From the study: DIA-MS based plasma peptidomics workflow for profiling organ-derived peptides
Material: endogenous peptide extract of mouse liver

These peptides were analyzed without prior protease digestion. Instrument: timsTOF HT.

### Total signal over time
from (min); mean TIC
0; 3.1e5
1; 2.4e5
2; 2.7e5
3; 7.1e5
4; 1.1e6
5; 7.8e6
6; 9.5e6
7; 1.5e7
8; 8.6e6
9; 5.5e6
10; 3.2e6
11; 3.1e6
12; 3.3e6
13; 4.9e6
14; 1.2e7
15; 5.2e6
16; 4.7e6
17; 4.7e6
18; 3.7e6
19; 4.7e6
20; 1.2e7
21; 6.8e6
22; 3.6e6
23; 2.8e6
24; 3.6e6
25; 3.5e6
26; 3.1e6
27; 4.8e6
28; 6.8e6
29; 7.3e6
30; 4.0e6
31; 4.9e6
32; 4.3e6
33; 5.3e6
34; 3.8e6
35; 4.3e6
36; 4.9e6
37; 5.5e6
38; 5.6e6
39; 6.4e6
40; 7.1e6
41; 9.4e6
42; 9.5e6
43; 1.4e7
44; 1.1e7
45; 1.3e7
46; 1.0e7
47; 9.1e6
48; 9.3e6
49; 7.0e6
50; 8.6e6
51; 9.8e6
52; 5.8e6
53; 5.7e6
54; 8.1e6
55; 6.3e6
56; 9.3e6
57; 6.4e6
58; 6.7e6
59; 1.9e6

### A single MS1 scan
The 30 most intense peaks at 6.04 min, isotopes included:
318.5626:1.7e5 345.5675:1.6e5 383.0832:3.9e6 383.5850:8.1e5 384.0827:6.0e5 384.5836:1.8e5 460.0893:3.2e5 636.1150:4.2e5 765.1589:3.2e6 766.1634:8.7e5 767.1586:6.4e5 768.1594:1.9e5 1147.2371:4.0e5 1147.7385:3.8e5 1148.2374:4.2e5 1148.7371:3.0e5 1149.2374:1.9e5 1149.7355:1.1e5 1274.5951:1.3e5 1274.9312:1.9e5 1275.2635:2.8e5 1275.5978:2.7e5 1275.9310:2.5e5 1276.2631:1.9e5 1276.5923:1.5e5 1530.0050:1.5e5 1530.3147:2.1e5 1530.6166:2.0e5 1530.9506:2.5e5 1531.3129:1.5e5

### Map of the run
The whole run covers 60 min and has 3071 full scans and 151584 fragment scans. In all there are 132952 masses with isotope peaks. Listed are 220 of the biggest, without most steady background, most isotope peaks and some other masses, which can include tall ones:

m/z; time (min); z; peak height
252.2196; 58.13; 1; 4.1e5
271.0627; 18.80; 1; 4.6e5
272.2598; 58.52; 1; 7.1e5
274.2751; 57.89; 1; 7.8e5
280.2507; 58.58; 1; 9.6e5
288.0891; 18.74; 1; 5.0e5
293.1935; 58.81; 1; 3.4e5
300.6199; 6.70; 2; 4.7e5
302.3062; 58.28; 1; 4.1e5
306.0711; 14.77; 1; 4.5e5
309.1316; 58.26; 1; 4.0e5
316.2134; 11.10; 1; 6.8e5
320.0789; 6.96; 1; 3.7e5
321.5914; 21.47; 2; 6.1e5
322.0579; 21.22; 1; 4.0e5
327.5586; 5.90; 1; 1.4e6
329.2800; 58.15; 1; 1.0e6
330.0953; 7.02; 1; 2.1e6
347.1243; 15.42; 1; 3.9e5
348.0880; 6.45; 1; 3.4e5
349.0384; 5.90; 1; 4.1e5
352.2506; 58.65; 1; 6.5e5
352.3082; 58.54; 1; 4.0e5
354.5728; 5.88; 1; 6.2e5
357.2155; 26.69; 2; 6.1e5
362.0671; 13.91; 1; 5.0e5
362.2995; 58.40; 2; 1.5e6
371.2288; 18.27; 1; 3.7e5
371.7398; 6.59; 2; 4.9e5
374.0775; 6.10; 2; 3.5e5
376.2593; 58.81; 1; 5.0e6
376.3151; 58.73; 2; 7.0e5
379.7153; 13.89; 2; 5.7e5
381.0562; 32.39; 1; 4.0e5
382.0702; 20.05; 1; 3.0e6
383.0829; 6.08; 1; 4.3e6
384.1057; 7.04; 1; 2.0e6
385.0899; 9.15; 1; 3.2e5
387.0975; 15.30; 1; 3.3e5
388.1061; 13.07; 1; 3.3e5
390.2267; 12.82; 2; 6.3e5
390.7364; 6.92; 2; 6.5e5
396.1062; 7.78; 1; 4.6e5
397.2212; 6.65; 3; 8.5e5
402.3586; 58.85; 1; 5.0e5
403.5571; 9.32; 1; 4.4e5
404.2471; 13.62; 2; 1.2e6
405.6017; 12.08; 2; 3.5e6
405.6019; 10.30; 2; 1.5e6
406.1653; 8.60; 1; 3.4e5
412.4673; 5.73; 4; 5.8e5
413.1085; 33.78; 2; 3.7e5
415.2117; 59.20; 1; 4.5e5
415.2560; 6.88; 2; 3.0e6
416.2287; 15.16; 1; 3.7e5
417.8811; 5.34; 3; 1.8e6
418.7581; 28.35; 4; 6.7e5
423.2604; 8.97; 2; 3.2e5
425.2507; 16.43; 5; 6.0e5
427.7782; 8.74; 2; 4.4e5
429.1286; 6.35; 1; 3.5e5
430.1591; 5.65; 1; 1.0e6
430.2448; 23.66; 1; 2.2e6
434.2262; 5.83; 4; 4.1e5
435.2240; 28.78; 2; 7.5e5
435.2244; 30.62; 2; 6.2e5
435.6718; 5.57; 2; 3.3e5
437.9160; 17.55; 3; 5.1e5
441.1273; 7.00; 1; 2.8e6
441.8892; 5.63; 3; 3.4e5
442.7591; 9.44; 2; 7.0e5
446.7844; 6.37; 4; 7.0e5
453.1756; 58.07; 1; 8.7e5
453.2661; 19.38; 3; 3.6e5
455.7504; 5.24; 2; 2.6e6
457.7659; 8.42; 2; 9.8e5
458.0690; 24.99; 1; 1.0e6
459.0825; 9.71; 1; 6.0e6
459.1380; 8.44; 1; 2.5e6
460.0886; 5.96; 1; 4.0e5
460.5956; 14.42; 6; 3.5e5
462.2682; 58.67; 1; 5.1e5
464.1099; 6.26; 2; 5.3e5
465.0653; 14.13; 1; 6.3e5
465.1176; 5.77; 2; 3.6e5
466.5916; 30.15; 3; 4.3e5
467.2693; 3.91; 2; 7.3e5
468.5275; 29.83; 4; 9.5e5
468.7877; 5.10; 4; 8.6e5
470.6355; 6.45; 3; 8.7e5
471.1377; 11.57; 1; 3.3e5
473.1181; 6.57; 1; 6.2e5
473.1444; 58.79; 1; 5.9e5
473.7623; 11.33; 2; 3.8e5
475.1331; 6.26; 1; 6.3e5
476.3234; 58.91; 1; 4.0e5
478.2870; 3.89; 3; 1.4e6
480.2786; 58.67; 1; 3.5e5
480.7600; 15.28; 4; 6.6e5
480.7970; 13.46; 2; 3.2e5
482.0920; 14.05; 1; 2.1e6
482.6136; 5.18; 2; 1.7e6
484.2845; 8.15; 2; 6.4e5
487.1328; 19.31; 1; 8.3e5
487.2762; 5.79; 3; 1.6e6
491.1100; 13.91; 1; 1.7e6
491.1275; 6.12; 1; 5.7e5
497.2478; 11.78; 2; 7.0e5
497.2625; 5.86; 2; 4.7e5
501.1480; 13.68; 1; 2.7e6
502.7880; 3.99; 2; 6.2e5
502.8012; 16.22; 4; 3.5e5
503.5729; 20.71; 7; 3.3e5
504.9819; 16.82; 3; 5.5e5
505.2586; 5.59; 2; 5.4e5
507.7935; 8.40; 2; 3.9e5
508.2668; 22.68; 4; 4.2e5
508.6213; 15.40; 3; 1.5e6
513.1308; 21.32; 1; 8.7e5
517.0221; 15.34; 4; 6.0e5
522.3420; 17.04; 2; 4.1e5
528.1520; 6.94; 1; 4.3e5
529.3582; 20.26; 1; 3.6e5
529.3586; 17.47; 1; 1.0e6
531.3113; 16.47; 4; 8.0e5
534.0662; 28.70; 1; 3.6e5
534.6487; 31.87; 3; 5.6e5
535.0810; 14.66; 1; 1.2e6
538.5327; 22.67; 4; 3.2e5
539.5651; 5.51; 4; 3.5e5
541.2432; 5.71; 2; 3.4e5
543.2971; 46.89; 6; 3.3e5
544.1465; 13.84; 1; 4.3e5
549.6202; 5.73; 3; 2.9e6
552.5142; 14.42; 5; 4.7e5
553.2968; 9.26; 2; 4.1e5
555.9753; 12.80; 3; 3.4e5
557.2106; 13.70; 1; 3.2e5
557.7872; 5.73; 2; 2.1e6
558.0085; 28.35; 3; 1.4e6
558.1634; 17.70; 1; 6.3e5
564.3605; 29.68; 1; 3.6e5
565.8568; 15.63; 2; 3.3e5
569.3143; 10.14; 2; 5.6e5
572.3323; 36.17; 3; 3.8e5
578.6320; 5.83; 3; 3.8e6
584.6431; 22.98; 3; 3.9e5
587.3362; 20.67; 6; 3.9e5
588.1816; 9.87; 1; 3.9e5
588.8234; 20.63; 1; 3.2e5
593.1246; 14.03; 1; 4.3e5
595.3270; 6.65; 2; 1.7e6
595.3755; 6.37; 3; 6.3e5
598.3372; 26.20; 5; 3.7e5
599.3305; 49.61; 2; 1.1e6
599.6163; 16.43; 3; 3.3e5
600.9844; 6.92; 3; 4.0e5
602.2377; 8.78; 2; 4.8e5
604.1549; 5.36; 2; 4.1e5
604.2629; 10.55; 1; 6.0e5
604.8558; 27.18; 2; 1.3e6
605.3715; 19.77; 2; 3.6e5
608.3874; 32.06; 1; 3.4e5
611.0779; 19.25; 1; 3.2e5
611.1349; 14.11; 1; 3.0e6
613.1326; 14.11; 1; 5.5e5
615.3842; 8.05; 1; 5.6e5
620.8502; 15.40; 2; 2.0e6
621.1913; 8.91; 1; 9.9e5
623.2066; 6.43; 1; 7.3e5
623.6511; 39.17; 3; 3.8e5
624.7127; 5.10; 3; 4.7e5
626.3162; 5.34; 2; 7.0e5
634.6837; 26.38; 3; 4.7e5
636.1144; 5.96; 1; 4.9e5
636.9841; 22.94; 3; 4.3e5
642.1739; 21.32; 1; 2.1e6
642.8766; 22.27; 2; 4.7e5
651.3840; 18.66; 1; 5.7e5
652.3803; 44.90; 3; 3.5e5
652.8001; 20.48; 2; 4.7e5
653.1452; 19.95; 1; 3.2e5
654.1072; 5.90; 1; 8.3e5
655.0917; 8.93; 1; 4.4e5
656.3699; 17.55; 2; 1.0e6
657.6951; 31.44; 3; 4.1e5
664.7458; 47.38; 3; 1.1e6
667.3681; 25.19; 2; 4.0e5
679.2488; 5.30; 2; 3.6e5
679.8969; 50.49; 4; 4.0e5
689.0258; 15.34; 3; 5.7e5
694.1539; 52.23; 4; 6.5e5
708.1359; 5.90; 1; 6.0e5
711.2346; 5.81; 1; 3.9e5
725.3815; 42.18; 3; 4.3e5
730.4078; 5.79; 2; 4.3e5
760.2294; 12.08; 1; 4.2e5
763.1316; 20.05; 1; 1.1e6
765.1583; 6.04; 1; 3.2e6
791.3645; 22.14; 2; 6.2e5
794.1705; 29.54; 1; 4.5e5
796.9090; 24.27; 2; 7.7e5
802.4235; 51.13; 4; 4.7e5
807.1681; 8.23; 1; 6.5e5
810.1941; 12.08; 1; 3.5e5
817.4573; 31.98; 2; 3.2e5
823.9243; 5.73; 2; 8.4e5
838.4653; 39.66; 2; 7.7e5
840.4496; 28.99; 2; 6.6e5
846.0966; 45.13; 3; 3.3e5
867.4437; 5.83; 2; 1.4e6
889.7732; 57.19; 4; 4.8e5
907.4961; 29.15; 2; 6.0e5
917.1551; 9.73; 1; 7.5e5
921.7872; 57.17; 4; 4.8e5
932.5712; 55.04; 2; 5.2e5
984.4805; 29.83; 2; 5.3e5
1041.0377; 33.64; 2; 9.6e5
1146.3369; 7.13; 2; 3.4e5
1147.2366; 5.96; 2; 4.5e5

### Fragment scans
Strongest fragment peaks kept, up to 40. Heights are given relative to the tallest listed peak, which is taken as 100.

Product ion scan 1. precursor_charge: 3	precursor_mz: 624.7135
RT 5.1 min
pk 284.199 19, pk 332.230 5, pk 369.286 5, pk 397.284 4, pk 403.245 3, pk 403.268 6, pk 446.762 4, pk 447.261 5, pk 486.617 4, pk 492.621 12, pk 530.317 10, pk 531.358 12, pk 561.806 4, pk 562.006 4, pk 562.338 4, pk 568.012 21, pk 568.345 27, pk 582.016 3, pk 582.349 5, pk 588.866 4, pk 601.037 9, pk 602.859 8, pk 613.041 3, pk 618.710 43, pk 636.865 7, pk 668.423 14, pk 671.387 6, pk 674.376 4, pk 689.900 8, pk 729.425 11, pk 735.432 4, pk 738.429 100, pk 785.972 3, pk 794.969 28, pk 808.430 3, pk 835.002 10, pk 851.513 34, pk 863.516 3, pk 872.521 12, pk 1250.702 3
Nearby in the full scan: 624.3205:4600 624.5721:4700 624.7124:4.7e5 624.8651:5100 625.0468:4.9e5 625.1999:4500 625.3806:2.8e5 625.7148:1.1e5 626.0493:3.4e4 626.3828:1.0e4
Fragment annotation:
284.199 → b3
332.230 → y3
369.286 → a4
397.284 → b4
403.245 → y7(2+)
403.268 → y4
446.762 → y8(2+)
447.261 → y8(2+) M+1
530.317 → y14(3+)
531.358 → y5
561.806 → y10(2+)
568.012 → y15(3+)
568.345 → y15(3+) M+1
601.037 → y16(3+)
602.859 → b11(2+)
618.710 → p-H2O(3+)
668.423 → y6
671.387 → b12(2+)
689.900 → y12(2+)
729.425 → y13-H2O(2+)
735.432 → b13(2+)
738.429 → y13(2+)
785.972 → y14-H2O(2+)
794.969 → y14(2+)
835.002 → b15(2+)
851.513 → y15(2+)
863.516 → b16(2+)
1250.702 → y11
Peptide call: AVLLPKKTESHHKAKGK
Confidence in the match: 99%

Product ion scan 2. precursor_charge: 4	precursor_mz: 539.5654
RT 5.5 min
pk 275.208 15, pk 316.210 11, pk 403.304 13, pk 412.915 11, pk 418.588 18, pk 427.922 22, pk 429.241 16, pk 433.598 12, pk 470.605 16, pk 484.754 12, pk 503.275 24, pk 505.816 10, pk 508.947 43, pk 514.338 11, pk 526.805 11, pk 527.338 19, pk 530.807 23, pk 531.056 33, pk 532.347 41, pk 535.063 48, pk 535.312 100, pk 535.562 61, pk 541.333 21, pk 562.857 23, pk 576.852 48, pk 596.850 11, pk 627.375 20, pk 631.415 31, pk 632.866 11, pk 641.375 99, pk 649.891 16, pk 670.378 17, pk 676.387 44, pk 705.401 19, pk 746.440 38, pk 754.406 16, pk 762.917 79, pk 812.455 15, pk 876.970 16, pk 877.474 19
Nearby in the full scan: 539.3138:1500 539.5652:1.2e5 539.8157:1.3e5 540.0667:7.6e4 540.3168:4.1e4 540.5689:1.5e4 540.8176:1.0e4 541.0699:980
Fragment annotation:
275.208 → y2
316.210 → y5(2+)
403.304 → y3
427.922 → b12(3+)
429.241 → y7-NH3(2+)
470.605 → b13(3+)
505.816 → b9(2+)
508.947 → b14(3+)
514.338 → y4-H2O
532.347 → y4
535.063 → p-H2O(4+)
535.312 → p-NH3(4+)
535.562 → p-NH3(4+) M+1
541.333 → b10(2+)
576.852 → b11(2+)
631.415 → y5
632.866 → b12-NH3(2+)
641.375 → b12(2+)
670.378 → b18(3+)
705.401 → b13(2+)
746.440 → y6
754.406 → b14-NH3(2+)
762.917 → b14(2+)
812.455 → b15(2+)
876.970 → b16(2+)
877.474 → b16(2+) M+1
Peptide call: GIRAKRAKEAAEQDVEKKK
Confidence in the match: 99%

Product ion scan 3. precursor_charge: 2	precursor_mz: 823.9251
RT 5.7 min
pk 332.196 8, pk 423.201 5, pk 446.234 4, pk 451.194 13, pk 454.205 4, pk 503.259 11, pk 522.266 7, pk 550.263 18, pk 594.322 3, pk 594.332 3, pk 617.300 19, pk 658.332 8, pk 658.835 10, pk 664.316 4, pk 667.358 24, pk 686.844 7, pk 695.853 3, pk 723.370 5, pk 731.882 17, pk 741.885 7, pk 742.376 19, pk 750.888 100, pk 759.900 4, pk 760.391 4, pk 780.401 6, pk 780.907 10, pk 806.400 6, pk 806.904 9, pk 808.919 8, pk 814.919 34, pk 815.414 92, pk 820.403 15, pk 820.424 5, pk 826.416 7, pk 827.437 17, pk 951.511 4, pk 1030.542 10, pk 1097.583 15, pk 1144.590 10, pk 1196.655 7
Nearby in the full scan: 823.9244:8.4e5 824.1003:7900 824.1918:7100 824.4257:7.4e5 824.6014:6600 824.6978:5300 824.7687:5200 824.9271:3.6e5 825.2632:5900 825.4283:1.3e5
Fragment annotation:
332.196 → y3
423.201 → a4
446.234 → y4
451.194 → b4
503.259 → y5
522.266 → a5
550.263 → b5
617.300 → y6
658.332 → b12(2+)
658.835 → b12(2+) M+1
667.358 → y12(2+)
686.844 → b13(2+)
723.370 → y13-NH3(2+)
731.882 → y13(2+)
741.885 → b14-H2O(2+)
742.376 → b14-NH3(2+)
750.888 → b14(2+)
780.401 → y14(2+)
780.907 → y14(2+) M+1
814.919 → p-H2O(2+)
815.414 → p-NH3(2+)
820.403 → b7
827.437 → y8
1030.542 → b9
1097.583 → y10
1144.590 → b10
1196.655 → y11
Peptide call: SPEHVNRPINGNGKQ
Confidence in the match: 99%

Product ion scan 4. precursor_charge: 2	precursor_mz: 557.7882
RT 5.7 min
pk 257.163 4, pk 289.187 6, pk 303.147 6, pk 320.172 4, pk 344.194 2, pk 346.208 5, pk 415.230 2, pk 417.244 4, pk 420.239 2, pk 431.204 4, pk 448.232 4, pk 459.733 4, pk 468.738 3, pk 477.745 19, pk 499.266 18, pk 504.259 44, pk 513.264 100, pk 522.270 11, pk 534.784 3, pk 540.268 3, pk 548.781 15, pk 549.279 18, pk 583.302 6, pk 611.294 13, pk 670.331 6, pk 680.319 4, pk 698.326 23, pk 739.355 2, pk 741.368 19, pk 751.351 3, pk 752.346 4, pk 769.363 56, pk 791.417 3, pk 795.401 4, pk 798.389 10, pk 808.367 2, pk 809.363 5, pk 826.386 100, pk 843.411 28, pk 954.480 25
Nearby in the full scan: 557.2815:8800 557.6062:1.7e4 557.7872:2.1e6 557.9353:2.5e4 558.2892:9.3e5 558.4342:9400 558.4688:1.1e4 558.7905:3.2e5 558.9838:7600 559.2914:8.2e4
Fragment annotation:
257.163 → internal-AGK
289.187 → y3
303.147 → b2-NH3
320.172 → b2
344.194 → internal-SAGK
346.208 → y4
417.244 → y5
420.239 → a3
431.204 → b3-NH3
448.232 → b3
468.738 → b8-H2O(2+)
477.745 → b8(2+)
504.259 → b9-H2O(2+)
513.264 → b9(2+)
548.781 → p-H2O(2+)
549.279 → p-H2O(2+) M+1
583.302 → a4
611.294 → b4
670.331 → a5
680.319 → b5-H2O
698.326 → b5
741.368 → a6
751.351 → b6-H2O
769.363 → b6
795.401 → y8
798.389 → a7
808.367 → b7-H2O
809.363 → b7-NH3
826.386 → b7
954.480 → b8
Peptide call: YRQYSAGKAA
Confidence in the match: 99%

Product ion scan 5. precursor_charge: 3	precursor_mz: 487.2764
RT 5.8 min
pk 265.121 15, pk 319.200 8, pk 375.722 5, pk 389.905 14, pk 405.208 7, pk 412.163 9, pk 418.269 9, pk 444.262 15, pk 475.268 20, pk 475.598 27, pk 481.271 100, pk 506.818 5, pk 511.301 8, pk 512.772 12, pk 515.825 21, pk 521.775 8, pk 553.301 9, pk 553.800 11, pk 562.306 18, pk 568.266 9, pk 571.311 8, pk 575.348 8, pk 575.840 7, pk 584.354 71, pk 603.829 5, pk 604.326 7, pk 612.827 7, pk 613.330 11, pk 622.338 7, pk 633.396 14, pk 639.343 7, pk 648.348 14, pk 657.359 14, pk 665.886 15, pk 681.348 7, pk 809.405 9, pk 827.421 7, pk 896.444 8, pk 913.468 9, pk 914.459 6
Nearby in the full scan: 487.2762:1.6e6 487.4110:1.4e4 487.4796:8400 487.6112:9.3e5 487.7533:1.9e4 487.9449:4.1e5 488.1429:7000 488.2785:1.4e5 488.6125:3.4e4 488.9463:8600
Fragment annotation:
265.121 → a2
319.200 → y3
389.905 → y10(3+)
405.208 → b6-H2O(2+)
412.163 → b3-H2O
418.269 → y4
444.262 → y11(3+)
481.271 → p-H2O(3+)
506.818 → y9-H2O(2+)
512.772 → b8-H2O(2+)
515.825 → y9(2+)
521.775 → b8(2+)
562.306 → b9-H2O(2+)
568.266 → b4-H2O
571.311 → b9(2+)
575.348 → y10-H2O(2+)
575.840 → y10-NH3(2+)
584.354 → y10(2+)
612.827 → b10-H2O(2+)
613.330 → b10-NH3(2+)
633.396 → y6
648.348 → b11-H2O(2+)
657.359 → b11(2+)
665.886 → y11(2+)
681.348 → b5-H2O
809.405 → b6-H2O
827.421 → b6
896.444 → b7-H2O
914.459 → b7
Peptide call: EYHRLQSKVTAK
Confidence in the match: 99%

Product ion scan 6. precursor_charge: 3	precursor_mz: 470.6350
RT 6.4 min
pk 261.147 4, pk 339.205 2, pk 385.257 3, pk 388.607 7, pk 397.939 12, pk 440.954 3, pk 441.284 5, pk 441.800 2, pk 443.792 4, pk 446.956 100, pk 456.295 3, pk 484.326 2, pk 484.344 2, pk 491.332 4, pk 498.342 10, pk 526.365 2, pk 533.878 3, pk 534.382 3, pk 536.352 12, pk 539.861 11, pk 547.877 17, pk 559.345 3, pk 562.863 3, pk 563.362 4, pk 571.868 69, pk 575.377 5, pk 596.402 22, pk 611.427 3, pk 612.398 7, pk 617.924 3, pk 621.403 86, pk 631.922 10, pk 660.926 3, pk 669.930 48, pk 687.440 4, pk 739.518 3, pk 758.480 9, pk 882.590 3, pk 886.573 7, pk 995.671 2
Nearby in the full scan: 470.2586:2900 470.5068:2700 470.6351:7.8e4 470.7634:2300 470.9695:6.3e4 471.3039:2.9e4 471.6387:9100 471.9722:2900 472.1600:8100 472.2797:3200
Fragment annotation:
261.147 → y2
339.205 → b4
385.257 → internal-AGKK
443.792 → y8(2+)
446.956 → y13(3+)
536.352 → y10(2+)
559.345 → y5
562.863 → y11-H2O(2+)
563.362 → y11-NH3(2+)
571.868 → y11(2+)
575.377 → b12(2+)
612.398 → y12-H2O(2+)
621.403 → y12(2+)
631.922 → b13(2+)
660.926 → y13-H2O(2+)
669.930 → y13(2+)
687.440 → y6
758.480 → y7
886.573 → y8
Peptide call: APVAGKKAKKGILE
Confidence in the match: 99%

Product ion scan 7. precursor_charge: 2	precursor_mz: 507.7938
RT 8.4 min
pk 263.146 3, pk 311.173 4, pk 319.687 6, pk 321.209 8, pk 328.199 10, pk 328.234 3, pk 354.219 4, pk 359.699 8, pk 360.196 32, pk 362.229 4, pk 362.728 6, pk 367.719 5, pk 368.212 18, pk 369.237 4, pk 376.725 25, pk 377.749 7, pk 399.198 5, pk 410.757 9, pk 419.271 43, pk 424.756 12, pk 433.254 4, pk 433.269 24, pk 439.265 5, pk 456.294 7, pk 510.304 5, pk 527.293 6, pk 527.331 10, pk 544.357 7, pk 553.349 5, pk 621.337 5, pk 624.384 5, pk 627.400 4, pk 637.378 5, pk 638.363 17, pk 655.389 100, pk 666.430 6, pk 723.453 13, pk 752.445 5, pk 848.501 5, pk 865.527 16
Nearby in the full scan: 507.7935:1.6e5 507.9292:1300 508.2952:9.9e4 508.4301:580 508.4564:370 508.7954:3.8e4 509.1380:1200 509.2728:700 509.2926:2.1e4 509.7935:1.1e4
Fragment annotation:
263.146 → y2
319.687 → b6-NH3(2+)
328.199 → b6(2+)
328.234 → b3
360.196 → y3
367.719 → b7-H2O(2+)
368.212 → b7-NH3(2+)
376.725 → b7(2+)
399.198 → internal-AQAQ
424.756 → b8-NH3(2+)
433.269 → b8(2+)
439.265 → b4-NH3
456.294 → b4
510.304 → b5-NH3
527.331 → b5
627.400 → a6
637.378 → b6-H2O
638.363 → b6-NH3
655.389 → b6
752.445 → b7
848.501 → b8-NH3
865.527 → b8
Peptide call: KKAQAQPIM
Confidence in the match: 99%

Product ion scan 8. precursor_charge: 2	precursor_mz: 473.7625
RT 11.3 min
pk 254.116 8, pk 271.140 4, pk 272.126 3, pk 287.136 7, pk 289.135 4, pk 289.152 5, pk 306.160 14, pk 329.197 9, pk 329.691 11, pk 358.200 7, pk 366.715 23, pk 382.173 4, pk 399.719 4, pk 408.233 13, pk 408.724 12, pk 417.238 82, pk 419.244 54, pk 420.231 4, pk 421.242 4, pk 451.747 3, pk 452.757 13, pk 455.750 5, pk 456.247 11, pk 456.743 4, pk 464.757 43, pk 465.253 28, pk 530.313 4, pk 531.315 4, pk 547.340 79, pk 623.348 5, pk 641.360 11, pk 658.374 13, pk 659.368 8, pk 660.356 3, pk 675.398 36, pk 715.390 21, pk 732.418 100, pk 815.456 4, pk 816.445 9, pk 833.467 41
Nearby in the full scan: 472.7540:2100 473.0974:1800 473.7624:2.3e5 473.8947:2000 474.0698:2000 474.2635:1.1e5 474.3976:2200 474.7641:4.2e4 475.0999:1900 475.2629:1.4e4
Fragment annotation:
254.116 → b3-H2O
272.126 → b3
287.136 → internal-TGQ
289.135 → y2-NH3
306.160 → y2
329.691 → y5-NH3(2+)
358.200 → y6-NH3(2+)
366.715 → y6(2+)
382.173 → b4-H2O
408.233 → y7-H2O(2+)
408.724 → y7-NH3(2+)
417.238 → y7(2+)
419.244 → y3
464.757 → p-H2O(2+)
465.253 → p-NH3(2+)
530.313 → y4-NH3
547.340 → y4
623.348 → b6-H2O
641.360 → b6
658.374 → y5-NH3
675.398 → y5
715.390 → y6-NH3
732.418 → y6
815.456 → y7-H2O
816.445 → y7-NH3
833.467 → y7
Peptide call: [Acetyl]-ATGQKLMR
Confidence in the match: 99%

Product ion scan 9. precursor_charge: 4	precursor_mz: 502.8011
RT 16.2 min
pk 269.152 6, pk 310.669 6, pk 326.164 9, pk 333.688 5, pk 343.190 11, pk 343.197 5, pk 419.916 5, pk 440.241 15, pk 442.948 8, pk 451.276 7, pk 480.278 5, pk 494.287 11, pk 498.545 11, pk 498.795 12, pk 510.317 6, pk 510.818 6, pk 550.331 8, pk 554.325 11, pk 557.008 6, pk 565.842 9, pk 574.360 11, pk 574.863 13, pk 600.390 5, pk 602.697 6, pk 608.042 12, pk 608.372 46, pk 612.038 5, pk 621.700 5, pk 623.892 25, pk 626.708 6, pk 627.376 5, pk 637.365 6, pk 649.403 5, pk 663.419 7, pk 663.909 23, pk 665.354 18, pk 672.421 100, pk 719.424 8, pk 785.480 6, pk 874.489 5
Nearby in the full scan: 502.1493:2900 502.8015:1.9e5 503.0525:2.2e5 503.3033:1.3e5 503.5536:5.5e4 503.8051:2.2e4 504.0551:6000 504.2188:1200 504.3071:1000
Fragment annotation:
269.152 → b4(2+)
326.164 → b2-NH3
343.190 → b2
440.241 → b3
498.545 → p-NH3(4+)
498.795 → p-NH3(4+) M+1
510.317 → y9(2+)
510.818 → y9(2+) M+1
565.842 → y10-NH3(2+)
574.360 → y10(2+)
574.863 → y10(2+) M+1
608.042 → y16(3+)
623.892 → y11(2+)
637.365 → a5
663.419 → y12-H2O(2+)
663.909 → y12-NH3(2+)
665.354 → b5
672.421 → y12(2+)
Peptide call: WRPPQPVKGRVVRASFK
Confidence in the match: 99%

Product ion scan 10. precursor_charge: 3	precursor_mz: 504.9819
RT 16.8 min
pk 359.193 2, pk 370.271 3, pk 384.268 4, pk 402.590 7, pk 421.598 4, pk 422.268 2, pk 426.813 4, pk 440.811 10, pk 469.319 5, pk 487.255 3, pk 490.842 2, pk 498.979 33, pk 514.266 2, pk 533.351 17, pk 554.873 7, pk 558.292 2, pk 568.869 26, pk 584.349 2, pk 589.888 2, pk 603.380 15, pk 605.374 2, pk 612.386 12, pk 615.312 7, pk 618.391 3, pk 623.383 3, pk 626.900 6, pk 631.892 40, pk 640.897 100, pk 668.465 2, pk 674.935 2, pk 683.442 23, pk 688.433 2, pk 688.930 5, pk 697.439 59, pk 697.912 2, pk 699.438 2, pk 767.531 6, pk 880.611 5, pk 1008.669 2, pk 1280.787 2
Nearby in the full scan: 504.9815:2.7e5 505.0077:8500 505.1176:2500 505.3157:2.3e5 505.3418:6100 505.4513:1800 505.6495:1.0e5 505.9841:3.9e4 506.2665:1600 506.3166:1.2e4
Fragment annotation:
359.193 → y4-H2O
384.268 → b7(2+)
440.811 → b8(2+)
469.319 → b9(2+)
487.255 → y6-H2O
498.979 → p-H2O(3+)
533.351 → b11(2+)
558.292 → y7-H2O
568.869 → b12(2+)
584.349 → y13-H2O(2+)
603.380 → b13-H2O(2+)
612.386 → b13(2+)
615.312 → y8-H2O
631.892 → b14-H2O(2+)
640.897 → b14(2+)
668.465 → b6
688.433 → b15-H2O(2+)
688.930 → b15-NH3(2+)
697.439 → b15(2+)
767.531 → b7
880.611 → b8
1008.669 → b10
1280.787 → b14
Peptide call: AKKRIAVIGAGASGLT
Confidence in the match: 99%

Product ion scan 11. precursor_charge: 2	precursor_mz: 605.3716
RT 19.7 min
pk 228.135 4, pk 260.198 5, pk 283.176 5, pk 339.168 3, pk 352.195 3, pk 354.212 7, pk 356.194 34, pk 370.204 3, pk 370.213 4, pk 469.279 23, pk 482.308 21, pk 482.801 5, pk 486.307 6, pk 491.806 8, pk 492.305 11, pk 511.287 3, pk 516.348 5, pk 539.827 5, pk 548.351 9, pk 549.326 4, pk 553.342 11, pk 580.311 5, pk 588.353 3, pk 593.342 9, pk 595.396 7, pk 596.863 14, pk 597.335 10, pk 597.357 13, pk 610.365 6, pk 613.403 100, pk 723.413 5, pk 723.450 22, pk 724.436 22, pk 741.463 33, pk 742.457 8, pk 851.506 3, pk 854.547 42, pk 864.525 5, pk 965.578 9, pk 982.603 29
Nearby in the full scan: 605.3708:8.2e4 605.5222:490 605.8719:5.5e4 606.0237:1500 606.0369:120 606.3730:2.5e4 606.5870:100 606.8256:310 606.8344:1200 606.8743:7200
Fragment annotation:
228.135 → b2
260.198 → y2
283.176 → internal-PGK
339.168 → b3-NH3
354.212 → internal-PGKA
356.194 → b3
469.279 → b4
482.308 → internal-PGKAK
491.806 → y9(2+)
516.348 → y5
539.827 → b10(2+)
548.351 → y10(2+)
580.311 → b5-NH3
596.863 → p-NH3(2+)
597.335 → b5
613.403 → y6
724.436 → y7-NH3
741.463 → y7
854.547 → y8
965.578 → y9-NH3
982.603 → y9
Peptide call: NLQLQPGKAKL
Confidence in the match: 99%

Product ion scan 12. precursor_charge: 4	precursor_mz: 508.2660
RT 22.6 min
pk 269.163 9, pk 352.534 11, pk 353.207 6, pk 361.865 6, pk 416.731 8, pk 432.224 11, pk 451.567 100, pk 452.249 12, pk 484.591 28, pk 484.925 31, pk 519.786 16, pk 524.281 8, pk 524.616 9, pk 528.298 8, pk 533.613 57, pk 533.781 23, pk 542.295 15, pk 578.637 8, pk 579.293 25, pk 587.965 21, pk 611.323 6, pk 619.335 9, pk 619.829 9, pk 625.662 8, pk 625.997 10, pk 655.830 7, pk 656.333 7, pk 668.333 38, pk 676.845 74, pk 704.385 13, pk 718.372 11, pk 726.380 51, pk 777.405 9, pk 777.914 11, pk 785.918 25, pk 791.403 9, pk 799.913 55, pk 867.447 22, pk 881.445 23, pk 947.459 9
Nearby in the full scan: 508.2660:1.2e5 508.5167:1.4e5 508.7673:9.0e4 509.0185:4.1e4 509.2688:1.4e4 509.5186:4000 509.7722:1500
Fragment annotation:
269.163 → y2
361.865 → b9(3+)
416.731 → b7-NH3(2+)
432.224 → y3
451.567 → b12(3+)
452.249 → b8-NH3(2+)
484.591 → b13(3+)
484.925 → b13(3+) M+1
533.613 → b14(3+)
533.781 → b9-NH3(2+)
542.295 → b9(2+)
579.293 → y4
587.965 → b15(3+)
619.335 → b11(2+)
625.662 → b16(3+)
625.997 → b16(3+) M+1
668.333 → b12-NH3(2+)
676.845 → b12(2+)
726.380 → b13(2+)
791.403 → b14-NH3(2+)
799.913 → b14(2+)
881.445 → b15(2+)
947.459 → y8
Peptide call: RRPPGREAYPGDVFYLH
Confidence in the match: 90%

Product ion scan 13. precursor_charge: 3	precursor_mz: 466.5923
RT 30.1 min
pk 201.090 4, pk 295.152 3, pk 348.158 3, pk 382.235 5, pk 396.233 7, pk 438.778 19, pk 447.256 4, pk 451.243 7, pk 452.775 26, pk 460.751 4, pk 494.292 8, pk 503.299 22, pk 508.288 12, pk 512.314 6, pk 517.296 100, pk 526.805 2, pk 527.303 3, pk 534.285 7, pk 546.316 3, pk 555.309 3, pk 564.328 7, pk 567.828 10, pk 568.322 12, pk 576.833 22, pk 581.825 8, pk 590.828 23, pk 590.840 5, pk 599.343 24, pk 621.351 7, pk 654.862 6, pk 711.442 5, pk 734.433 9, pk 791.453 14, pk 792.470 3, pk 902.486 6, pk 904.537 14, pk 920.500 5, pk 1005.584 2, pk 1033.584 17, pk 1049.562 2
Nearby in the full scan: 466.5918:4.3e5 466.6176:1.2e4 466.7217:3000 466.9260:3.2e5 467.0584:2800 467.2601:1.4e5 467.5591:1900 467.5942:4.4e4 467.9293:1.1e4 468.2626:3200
Fragment annotation:
201.090 → y2-NH3
348.158 → y3-NH3
396.233 → b9(2+)
451.243 → b5
452.775 → b10(2+)
508.288 → b11-H2O(2+)
517.296 → b11(2+)
546.316 → b6-H2O
564.328 → b6
581.825 → b12-H2O(2+)
590.828 → b12(2+)
621.351 → b7
654.862 → b13(2+)
734.433 → b8
791.453 → b9
904.537 → b10
1005.584 → a11
1033.584 → b11
Peptide call: AGGHKLGLGLEFQA
Confidence in the match: 99%

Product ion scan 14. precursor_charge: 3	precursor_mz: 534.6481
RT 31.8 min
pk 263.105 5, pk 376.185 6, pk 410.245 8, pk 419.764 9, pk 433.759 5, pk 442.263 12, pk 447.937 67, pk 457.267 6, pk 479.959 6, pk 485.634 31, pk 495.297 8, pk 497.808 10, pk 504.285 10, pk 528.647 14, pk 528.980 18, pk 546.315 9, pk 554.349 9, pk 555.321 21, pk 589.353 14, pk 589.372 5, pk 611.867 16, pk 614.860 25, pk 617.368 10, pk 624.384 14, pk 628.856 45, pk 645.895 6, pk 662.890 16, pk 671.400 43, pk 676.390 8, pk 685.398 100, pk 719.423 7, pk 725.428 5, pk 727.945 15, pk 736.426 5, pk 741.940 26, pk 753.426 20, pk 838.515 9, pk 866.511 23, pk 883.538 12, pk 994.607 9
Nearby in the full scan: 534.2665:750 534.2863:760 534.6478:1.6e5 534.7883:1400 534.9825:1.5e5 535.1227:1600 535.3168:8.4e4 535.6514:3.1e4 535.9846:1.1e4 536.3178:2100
Fragment annotation:
263.105 → internal-DF
376.185 → internal-DFL
433.759 → b7(2+)
497.808 → b8(2+)
504.285 → internal-IKDF
528.647 → p-H2O(3+)
528.980 → p-H2O(3+) M+1
546.315 → b9-H2O(2+)
555.321 → b9(2+)
624.384 → b5
628.856 → b10(2+)
676.390 → b11-H2O(2+)
685.398 → b11(2+)
725.428 → a6
736.426 → y6
741.940 → b12(2+)
753.426 → b6
838.515 → a7
866.511 → b7
994.607 → b8
Peptide call: PRKIEEIKDFLLT
Confidence in the match: 99%

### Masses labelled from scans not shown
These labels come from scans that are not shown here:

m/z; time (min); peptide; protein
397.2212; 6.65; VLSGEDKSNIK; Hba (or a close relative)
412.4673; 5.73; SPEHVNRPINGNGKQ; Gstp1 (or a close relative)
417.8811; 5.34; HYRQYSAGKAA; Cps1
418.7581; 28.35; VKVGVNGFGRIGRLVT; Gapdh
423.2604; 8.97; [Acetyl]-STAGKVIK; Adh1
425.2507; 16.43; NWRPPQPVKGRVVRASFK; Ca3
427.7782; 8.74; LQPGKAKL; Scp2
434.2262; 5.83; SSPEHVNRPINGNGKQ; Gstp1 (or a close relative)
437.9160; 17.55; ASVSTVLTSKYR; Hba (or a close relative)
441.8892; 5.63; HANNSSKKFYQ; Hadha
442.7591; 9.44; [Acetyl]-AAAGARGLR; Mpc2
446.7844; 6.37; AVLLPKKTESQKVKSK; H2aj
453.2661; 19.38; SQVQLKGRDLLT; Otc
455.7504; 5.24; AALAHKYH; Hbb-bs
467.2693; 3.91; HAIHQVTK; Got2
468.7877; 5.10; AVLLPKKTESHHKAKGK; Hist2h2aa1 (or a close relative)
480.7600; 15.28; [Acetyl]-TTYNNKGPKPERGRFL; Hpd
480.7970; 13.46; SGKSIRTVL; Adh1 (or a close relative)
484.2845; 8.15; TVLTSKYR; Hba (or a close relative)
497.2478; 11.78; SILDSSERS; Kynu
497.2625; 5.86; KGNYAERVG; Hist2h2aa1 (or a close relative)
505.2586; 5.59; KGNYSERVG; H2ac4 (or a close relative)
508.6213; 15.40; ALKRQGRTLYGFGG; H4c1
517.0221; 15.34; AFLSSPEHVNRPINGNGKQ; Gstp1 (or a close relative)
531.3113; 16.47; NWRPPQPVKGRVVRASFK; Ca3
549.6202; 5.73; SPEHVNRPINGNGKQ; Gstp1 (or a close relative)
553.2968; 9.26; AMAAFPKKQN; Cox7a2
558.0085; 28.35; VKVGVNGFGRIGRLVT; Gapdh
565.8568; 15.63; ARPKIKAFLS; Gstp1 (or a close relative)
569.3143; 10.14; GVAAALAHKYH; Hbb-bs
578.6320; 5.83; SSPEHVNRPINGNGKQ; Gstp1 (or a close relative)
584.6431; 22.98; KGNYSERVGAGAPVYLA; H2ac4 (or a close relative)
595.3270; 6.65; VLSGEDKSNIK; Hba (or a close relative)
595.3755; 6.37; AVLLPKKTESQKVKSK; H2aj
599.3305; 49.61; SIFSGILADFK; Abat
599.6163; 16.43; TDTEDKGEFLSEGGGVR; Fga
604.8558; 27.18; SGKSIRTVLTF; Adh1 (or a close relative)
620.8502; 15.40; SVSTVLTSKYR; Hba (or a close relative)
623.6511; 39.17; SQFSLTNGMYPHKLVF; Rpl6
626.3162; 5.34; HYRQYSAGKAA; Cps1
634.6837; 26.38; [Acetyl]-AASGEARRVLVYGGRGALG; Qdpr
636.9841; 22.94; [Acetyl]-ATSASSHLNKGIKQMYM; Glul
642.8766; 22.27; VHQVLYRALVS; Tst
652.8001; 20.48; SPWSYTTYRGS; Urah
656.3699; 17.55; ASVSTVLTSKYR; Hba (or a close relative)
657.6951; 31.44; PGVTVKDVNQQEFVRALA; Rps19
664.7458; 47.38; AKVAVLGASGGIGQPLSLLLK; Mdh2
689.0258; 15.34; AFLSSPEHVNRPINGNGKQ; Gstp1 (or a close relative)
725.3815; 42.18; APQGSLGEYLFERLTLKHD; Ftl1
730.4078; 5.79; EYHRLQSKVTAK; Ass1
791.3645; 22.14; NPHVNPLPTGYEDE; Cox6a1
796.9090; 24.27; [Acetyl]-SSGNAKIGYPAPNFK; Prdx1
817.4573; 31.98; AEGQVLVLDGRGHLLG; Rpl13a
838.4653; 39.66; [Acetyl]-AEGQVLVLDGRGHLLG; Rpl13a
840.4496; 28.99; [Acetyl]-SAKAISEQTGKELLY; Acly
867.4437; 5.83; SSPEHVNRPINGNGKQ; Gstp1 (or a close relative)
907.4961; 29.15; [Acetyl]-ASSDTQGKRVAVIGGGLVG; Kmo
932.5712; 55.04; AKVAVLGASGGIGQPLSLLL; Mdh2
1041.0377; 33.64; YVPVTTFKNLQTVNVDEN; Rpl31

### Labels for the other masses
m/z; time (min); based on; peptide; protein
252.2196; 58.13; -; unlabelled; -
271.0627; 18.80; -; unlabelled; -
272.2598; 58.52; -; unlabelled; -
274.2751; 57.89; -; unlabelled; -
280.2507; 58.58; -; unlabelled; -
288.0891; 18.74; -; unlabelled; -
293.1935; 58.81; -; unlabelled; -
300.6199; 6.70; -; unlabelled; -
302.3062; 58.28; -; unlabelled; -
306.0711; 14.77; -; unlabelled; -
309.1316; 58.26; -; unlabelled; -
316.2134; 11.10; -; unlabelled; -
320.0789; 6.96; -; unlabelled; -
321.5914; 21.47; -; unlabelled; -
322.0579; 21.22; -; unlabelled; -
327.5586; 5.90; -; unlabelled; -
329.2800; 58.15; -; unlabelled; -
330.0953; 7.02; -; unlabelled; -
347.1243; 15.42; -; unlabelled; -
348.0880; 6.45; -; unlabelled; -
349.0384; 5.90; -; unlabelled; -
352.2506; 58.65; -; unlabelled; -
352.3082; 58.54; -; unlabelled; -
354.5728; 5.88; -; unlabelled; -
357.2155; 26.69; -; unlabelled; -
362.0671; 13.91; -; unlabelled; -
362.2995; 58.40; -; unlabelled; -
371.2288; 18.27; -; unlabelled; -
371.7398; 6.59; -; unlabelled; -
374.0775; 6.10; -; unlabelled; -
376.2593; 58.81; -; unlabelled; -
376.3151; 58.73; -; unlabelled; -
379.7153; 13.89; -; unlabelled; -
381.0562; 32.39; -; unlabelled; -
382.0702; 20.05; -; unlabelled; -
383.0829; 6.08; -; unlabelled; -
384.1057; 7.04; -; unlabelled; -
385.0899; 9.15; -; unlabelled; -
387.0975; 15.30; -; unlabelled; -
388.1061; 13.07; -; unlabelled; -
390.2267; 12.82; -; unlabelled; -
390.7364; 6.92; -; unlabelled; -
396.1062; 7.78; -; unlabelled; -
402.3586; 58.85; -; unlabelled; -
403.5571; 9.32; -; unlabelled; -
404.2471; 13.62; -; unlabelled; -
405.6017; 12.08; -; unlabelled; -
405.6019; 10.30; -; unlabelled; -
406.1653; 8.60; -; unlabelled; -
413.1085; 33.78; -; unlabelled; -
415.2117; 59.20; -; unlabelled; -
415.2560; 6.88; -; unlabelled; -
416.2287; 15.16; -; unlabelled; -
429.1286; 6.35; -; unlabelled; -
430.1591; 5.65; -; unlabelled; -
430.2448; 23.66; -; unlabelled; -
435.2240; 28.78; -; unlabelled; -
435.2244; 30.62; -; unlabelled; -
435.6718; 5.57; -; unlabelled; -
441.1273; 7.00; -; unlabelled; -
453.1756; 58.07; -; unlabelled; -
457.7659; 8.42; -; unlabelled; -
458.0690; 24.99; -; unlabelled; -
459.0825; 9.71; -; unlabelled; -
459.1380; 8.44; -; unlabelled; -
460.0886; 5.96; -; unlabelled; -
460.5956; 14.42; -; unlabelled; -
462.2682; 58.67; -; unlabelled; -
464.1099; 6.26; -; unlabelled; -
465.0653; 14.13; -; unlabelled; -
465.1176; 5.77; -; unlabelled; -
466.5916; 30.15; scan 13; AGGHKLGLGLEFQA; Vdac1
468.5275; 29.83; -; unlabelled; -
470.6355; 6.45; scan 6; APVAGKKAKKGILE; Bhmt
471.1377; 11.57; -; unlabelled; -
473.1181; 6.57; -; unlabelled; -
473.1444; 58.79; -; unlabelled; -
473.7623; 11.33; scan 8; [Acetyl]-ATGQKLMR; Cryz
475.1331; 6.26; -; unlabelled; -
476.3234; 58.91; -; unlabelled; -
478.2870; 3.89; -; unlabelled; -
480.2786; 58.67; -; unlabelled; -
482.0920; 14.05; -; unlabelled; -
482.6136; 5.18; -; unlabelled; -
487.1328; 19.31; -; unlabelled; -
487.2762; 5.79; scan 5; EYHRLQSKVTAK; Ass1
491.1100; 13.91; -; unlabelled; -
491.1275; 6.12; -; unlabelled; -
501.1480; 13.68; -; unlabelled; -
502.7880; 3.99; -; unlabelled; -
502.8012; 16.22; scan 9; WRPPQPVKGRVVRASFK; Ca3
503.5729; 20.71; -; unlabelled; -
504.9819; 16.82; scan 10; AKKRIAVIGAGASGLT; Fmo5
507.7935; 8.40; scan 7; KKAQAQPIM; Atp5pb
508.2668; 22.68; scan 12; RRPPGREAYPGDVFYLH; Atp5f1a
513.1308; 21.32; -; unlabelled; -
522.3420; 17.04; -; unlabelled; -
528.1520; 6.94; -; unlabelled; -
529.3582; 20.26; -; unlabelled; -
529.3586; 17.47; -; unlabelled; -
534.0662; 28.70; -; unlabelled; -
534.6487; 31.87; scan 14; PRKIEEIKDFLLT; Rpl38
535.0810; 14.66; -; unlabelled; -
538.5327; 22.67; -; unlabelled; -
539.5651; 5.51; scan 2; GIRAKRAKEAAEQDVEKKK; Rpl13
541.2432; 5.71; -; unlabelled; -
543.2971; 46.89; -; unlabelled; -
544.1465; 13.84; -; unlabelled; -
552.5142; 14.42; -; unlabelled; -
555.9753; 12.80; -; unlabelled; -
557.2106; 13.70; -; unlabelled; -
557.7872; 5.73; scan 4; YRQYSAGKAA; Cps1
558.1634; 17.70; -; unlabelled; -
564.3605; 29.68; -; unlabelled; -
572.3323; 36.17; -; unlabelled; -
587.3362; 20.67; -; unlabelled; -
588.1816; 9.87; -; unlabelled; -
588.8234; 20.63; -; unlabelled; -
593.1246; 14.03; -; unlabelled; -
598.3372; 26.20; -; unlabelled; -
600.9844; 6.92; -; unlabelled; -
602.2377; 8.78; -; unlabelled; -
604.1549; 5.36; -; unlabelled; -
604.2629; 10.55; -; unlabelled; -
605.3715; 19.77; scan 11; NLQLQPGKAKL; Scp2
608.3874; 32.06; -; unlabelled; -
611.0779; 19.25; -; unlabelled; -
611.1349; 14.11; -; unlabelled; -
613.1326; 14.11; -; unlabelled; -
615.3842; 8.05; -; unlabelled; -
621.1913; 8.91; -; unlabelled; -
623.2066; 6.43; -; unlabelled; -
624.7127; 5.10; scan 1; AVLLPKKTESHHKAKGK; Hist2h2aa1 (or a close relative)
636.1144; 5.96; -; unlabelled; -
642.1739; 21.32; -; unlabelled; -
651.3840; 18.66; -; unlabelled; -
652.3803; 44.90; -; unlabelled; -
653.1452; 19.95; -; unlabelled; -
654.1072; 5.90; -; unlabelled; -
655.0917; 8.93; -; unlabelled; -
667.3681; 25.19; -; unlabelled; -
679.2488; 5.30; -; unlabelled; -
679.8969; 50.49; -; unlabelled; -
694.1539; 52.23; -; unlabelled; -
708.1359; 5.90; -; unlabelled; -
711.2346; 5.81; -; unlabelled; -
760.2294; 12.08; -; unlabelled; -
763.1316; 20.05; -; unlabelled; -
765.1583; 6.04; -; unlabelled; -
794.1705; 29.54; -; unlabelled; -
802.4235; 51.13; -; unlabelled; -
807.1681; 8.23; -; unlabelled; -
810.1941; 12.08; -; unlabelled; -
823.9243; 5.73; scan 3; SPEHVNRPINGNGKQ; Gstp1 (or a close relative)
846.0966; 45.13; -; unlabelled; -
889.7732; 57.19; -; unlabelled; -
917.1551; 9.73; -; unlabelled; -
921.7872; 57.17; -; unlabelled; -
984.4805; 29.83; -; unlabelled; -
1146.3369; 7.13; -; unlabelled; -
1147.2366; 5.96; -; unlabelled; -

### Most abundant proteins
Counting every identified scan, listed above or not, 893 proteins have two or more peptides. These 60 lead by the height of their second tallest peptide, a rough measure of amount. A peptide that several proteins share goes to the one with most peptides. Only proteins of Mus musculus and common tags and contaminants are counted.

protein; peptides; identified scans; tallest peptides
Glutathione S-transferase P 1 (Gstp1, P19157); 55; 113; 3.8e6 2.9e6 6.0e5
Carbamoyl-phosphate synthase [ammonia], mitochondrial (Cps1, Q8C196); 85; 143; 2.1e6 1.8e6 7.2e4
Hemoglobin subunit alpha (Hba, P01942); 79; 195; 2.0e6 1.7e6 1.0e6
Beta-globin (Hbb-bs, A8DUK4); 45; 98; 2.6e6 5.6e5 5.6e5
Malate dehydrogenase, mitochondrial (Mdh2, P08249); 12; 44; 1.1e6 5.2e5 4.9e4
Histone H2A type 2-A (Hist2h2aa1, Q6GSS7) (or a close relative); 23; 70; 8.6e5 4.7e5 2.8e5
Histone H2A type 1-B (H2ac4, C0HKE1) (or a close relative); 9; 23; 5.4e5 3.9e5 2.1e5
Glutathione S-transferase A3 (Gsta3, P30115); 20; 50; 4.1e5 3.7e5 1.3e5
Sterol carrier protein 2 (Scp2, P32020); 58; 140; 4.4e5 3.6e5 2.5e5
Carbonic anhydrase 3 (Ca3, P16015); 38; 90; 8.0e5 3.5e5 2.3e5
Ornithine transcarbamylase, mitochondrial (Otc, P11725); 33; 84; 3.6e5 3.3e5 1.3e5
Alcohol dehydrogenase 1 (Adh1, P00329); 25; 55; 1.3e6 3.2e5 3.2e5
4-hydroxyphenylpyruvate dioxygenase (Hpd, P49429); 7; 24; 6.6e5 2.8e5 9.7e4
ATP synthase peripheral stalk subunit b, mitochondrial (Atp5pb, Q9CQQ7); 7; 22; 3.9e5 2.6e5 6.5e4
Histone H2A.J (H2aj, Q8R1M2); 6; 20; 7.0e5 2.5e5 2.7e4
Glyceraldehyde-3-phosphate dehydrogenase (Gapdh, P16858); 19; 45; 1.4e6 2.4e5 2.0e5
Glutathione S-transferase Mu 1 (Gstm1, P10649); 21; 172; 4.6e5 2.3e5 2.3e5
Cytochrome c oxidase subunit 7C, mitochondrial (Cox7c, P17665); 14; 63; 2.4e5 2.2e5 2.0e5
Histone H4 (H4c1, P62806); 10; 21; 1.5e6 2.2e5 8.1e4
Betaine--homocysteine S-methyltransferase 1 (Bhmt, O35490); 41; 76; 8.7e5 2.0e5 1.5e5
Cytochrome b-c1 complex subunit 9 (Uqcr10, Q8R1I1); 6; 18; 2.9e5 2.0e5 1.7e5
Argininosuccinate synthase (Ass1, P16460); 26; 37; 1.6e6 1.9e5 8.6e4
ATP synthase F(1) complex subunit alpha, mitochondrial (Atp5f1a, Q03265); 17; 36; 4.2e5 1.9e5 8.5e4
Small ribosomal subunit protein eS19 (Rps19, Q9CZX8); 11; 24; 4.1e5 1.9e5 8.2e4
Cytochrome c oxidase subunit 7A2, mitochondrial (Cox7a2, P48771); 11; 49; 4.1e5 1.7e5 9.5e4
Fibrinogen alpha chain (Fga, E9PV24); 14; 39; 3.3e5 1.7e5 3.9e4
Triosephosphate isomerase (Tpi1, P17751); 7; 16; 3.1e5 1.7e5 7.7e4
Cytochrome c oxidase subunit 6A1, mitochondrial (Cox6a1, P43024); 15; 41; 6.2e5 1.6e5 8.8e4
Coiled-coil-helix-coiled-coil-helix domain containing 10 (Chchd10, Q7TNL9); 17; 34; 2.2e5 1.6e5 1.5e5
Cytochrome c, somatic (Cycs, P62897); 6; 18; 2.1e5 1.6e5 7.5e4
3-ketoacyl-CoA thiolase, mitochondrial (Acaa2, Q8BWT1); 21; 40; 2.7e5 1.5e5 6.9e4
Trifunctional enzyme subunit alpha, mitochondrial (Hadha, Q8BMS1); 16; 38; 3.4e5 1.5e5 1.6e4
Amine oxidase [flavin-containing] B (Maob, Q8BW75); 12; 41; 1.6e5 1.4e5 1.2e5
10 kDa heat shock protein, mitochondrial (Hspe1, Q64433); 21; 44; 2.0e5 1.3e5 9.8e4
Large ribosomal subunit protein eL31 (Rpl31, P62900); 10; 33; 9.6e5 1.3e5 4.1e4
Cytochrome c1, heme protein, mitochondrial (Cyc1, Q9D0M3); 5; 19; 2.2e5 1.3e5 5.5e4
Mitochondrial pyruvate carrier 2 (Mpc2, Q9D023); 6; 11; 7.0e5 1.3e5 3.9e4
ATP synthase peripheral stalk subunit F6, mitochondrial (Atp5pf, P97450); 30; 73; 2.9e5 1.2e5 6.1e4
ATP synthase peripheral stalk subunit OSCP, mitochondrial (Atp5po, Q9DB20); 15; 56; 2.1e5 1.2e5 5.8e4
Trifunctional enzyme subunit beta, mitochondrial (Hadhb, Q99JY0); 26; 53; 1.3e5 1.2e5 9.6e4
Acyl-CoA-binding protein (Dbi, P31786); 20; 43; 2.3e5 1.2e5 2.4e4
Protein NipSnap homolog 1 (Nipsnap1, O55125); 13; 37; 1.8e5 1.2e5 1.1e5
Large ribosomal subunit protein eL27 (Rpl27, P61358); 6; 26; 1.5e5 1.2e5 2.1e4
Mitochondrial dicarboxylate carrier (Slc25a10, Q9QZD8); 7; 25; 1.3e5 1.2e5 3.4e4
Endoribonuclease LACTB2 (Lactb2, Q99KR3); 7; 20; 1.3e5 1.2e5 2.8e4
Copper transport protein ATOX1 (Atox1, O08997); 5; 13; 1.2e5 1.2e5 7600
Non-histone chromosomal protein HMG-14 (Hmgn1, P18608); 4; 12; 1.6e5 1.2e5 4.5e4
Large ribosomal subunit protein eL43 (Rpl37a, P61514); 4; 7; 1.3e5 1.2e5 1900
Glycine N-methyltransferase (Gnmt, Q9QXF8); 4; 5; 1.4e5 1.2e5 9.0e4
Large ribosomal subunit protein eL6 (Rpl6, P47911); 7; 79; 3.8e5 1.1e5 1.1e5
Glyoxylate reductase/hydroxypyruvate reductase (Grhpr, Q91Z53); 8; 47; 2.4e5 1.1e5 7.0e4
Histone H2AX (H2ax, P27661); 10; 21; 1.3e5 1.1e5 3.1e4
Succinate dehydrogenase [ubiquinone] iron-sulfur subunit, mitochondrial (Sdhb, Q9CQA3); 10; 16; 1.7e5 1.1e5 4.6e4
Hydroxyproline dehydrogenase (Prodh2, Q8VCZ9); 9; 11; 1.3e5 1.1e5 8.7e4
Large ribosomal subunit protein eL13 (Rpl13, P47963); 4; 7; 3.5e5 1.1e5 1.9e4
Alpha-1-antitrypsin 1-2 (Serpina1b, P22599); 35; 70; 1.5e5 1.0e5 9.1e4
Thymosin beta-4 (Tmsb4x, P20065); 34; 66; 1.4e5 1.0e5 4.2e4
Pyrethroid hydrolase Ces2a (Ces2a, Q8QZR3); 11; 28; 1.3e5 1.0e5 7.8e4
Histone H2B type 1-C/E/G (H2bc4, Q6ZWY9) (or a close relative); 14; 27; 2.5e5 1.0e5 6.3e4
Large ribosomal subunit protein uL13 (Rpl13a, P19253); 9; 23; 7.7e5 1.0e5 1.0e5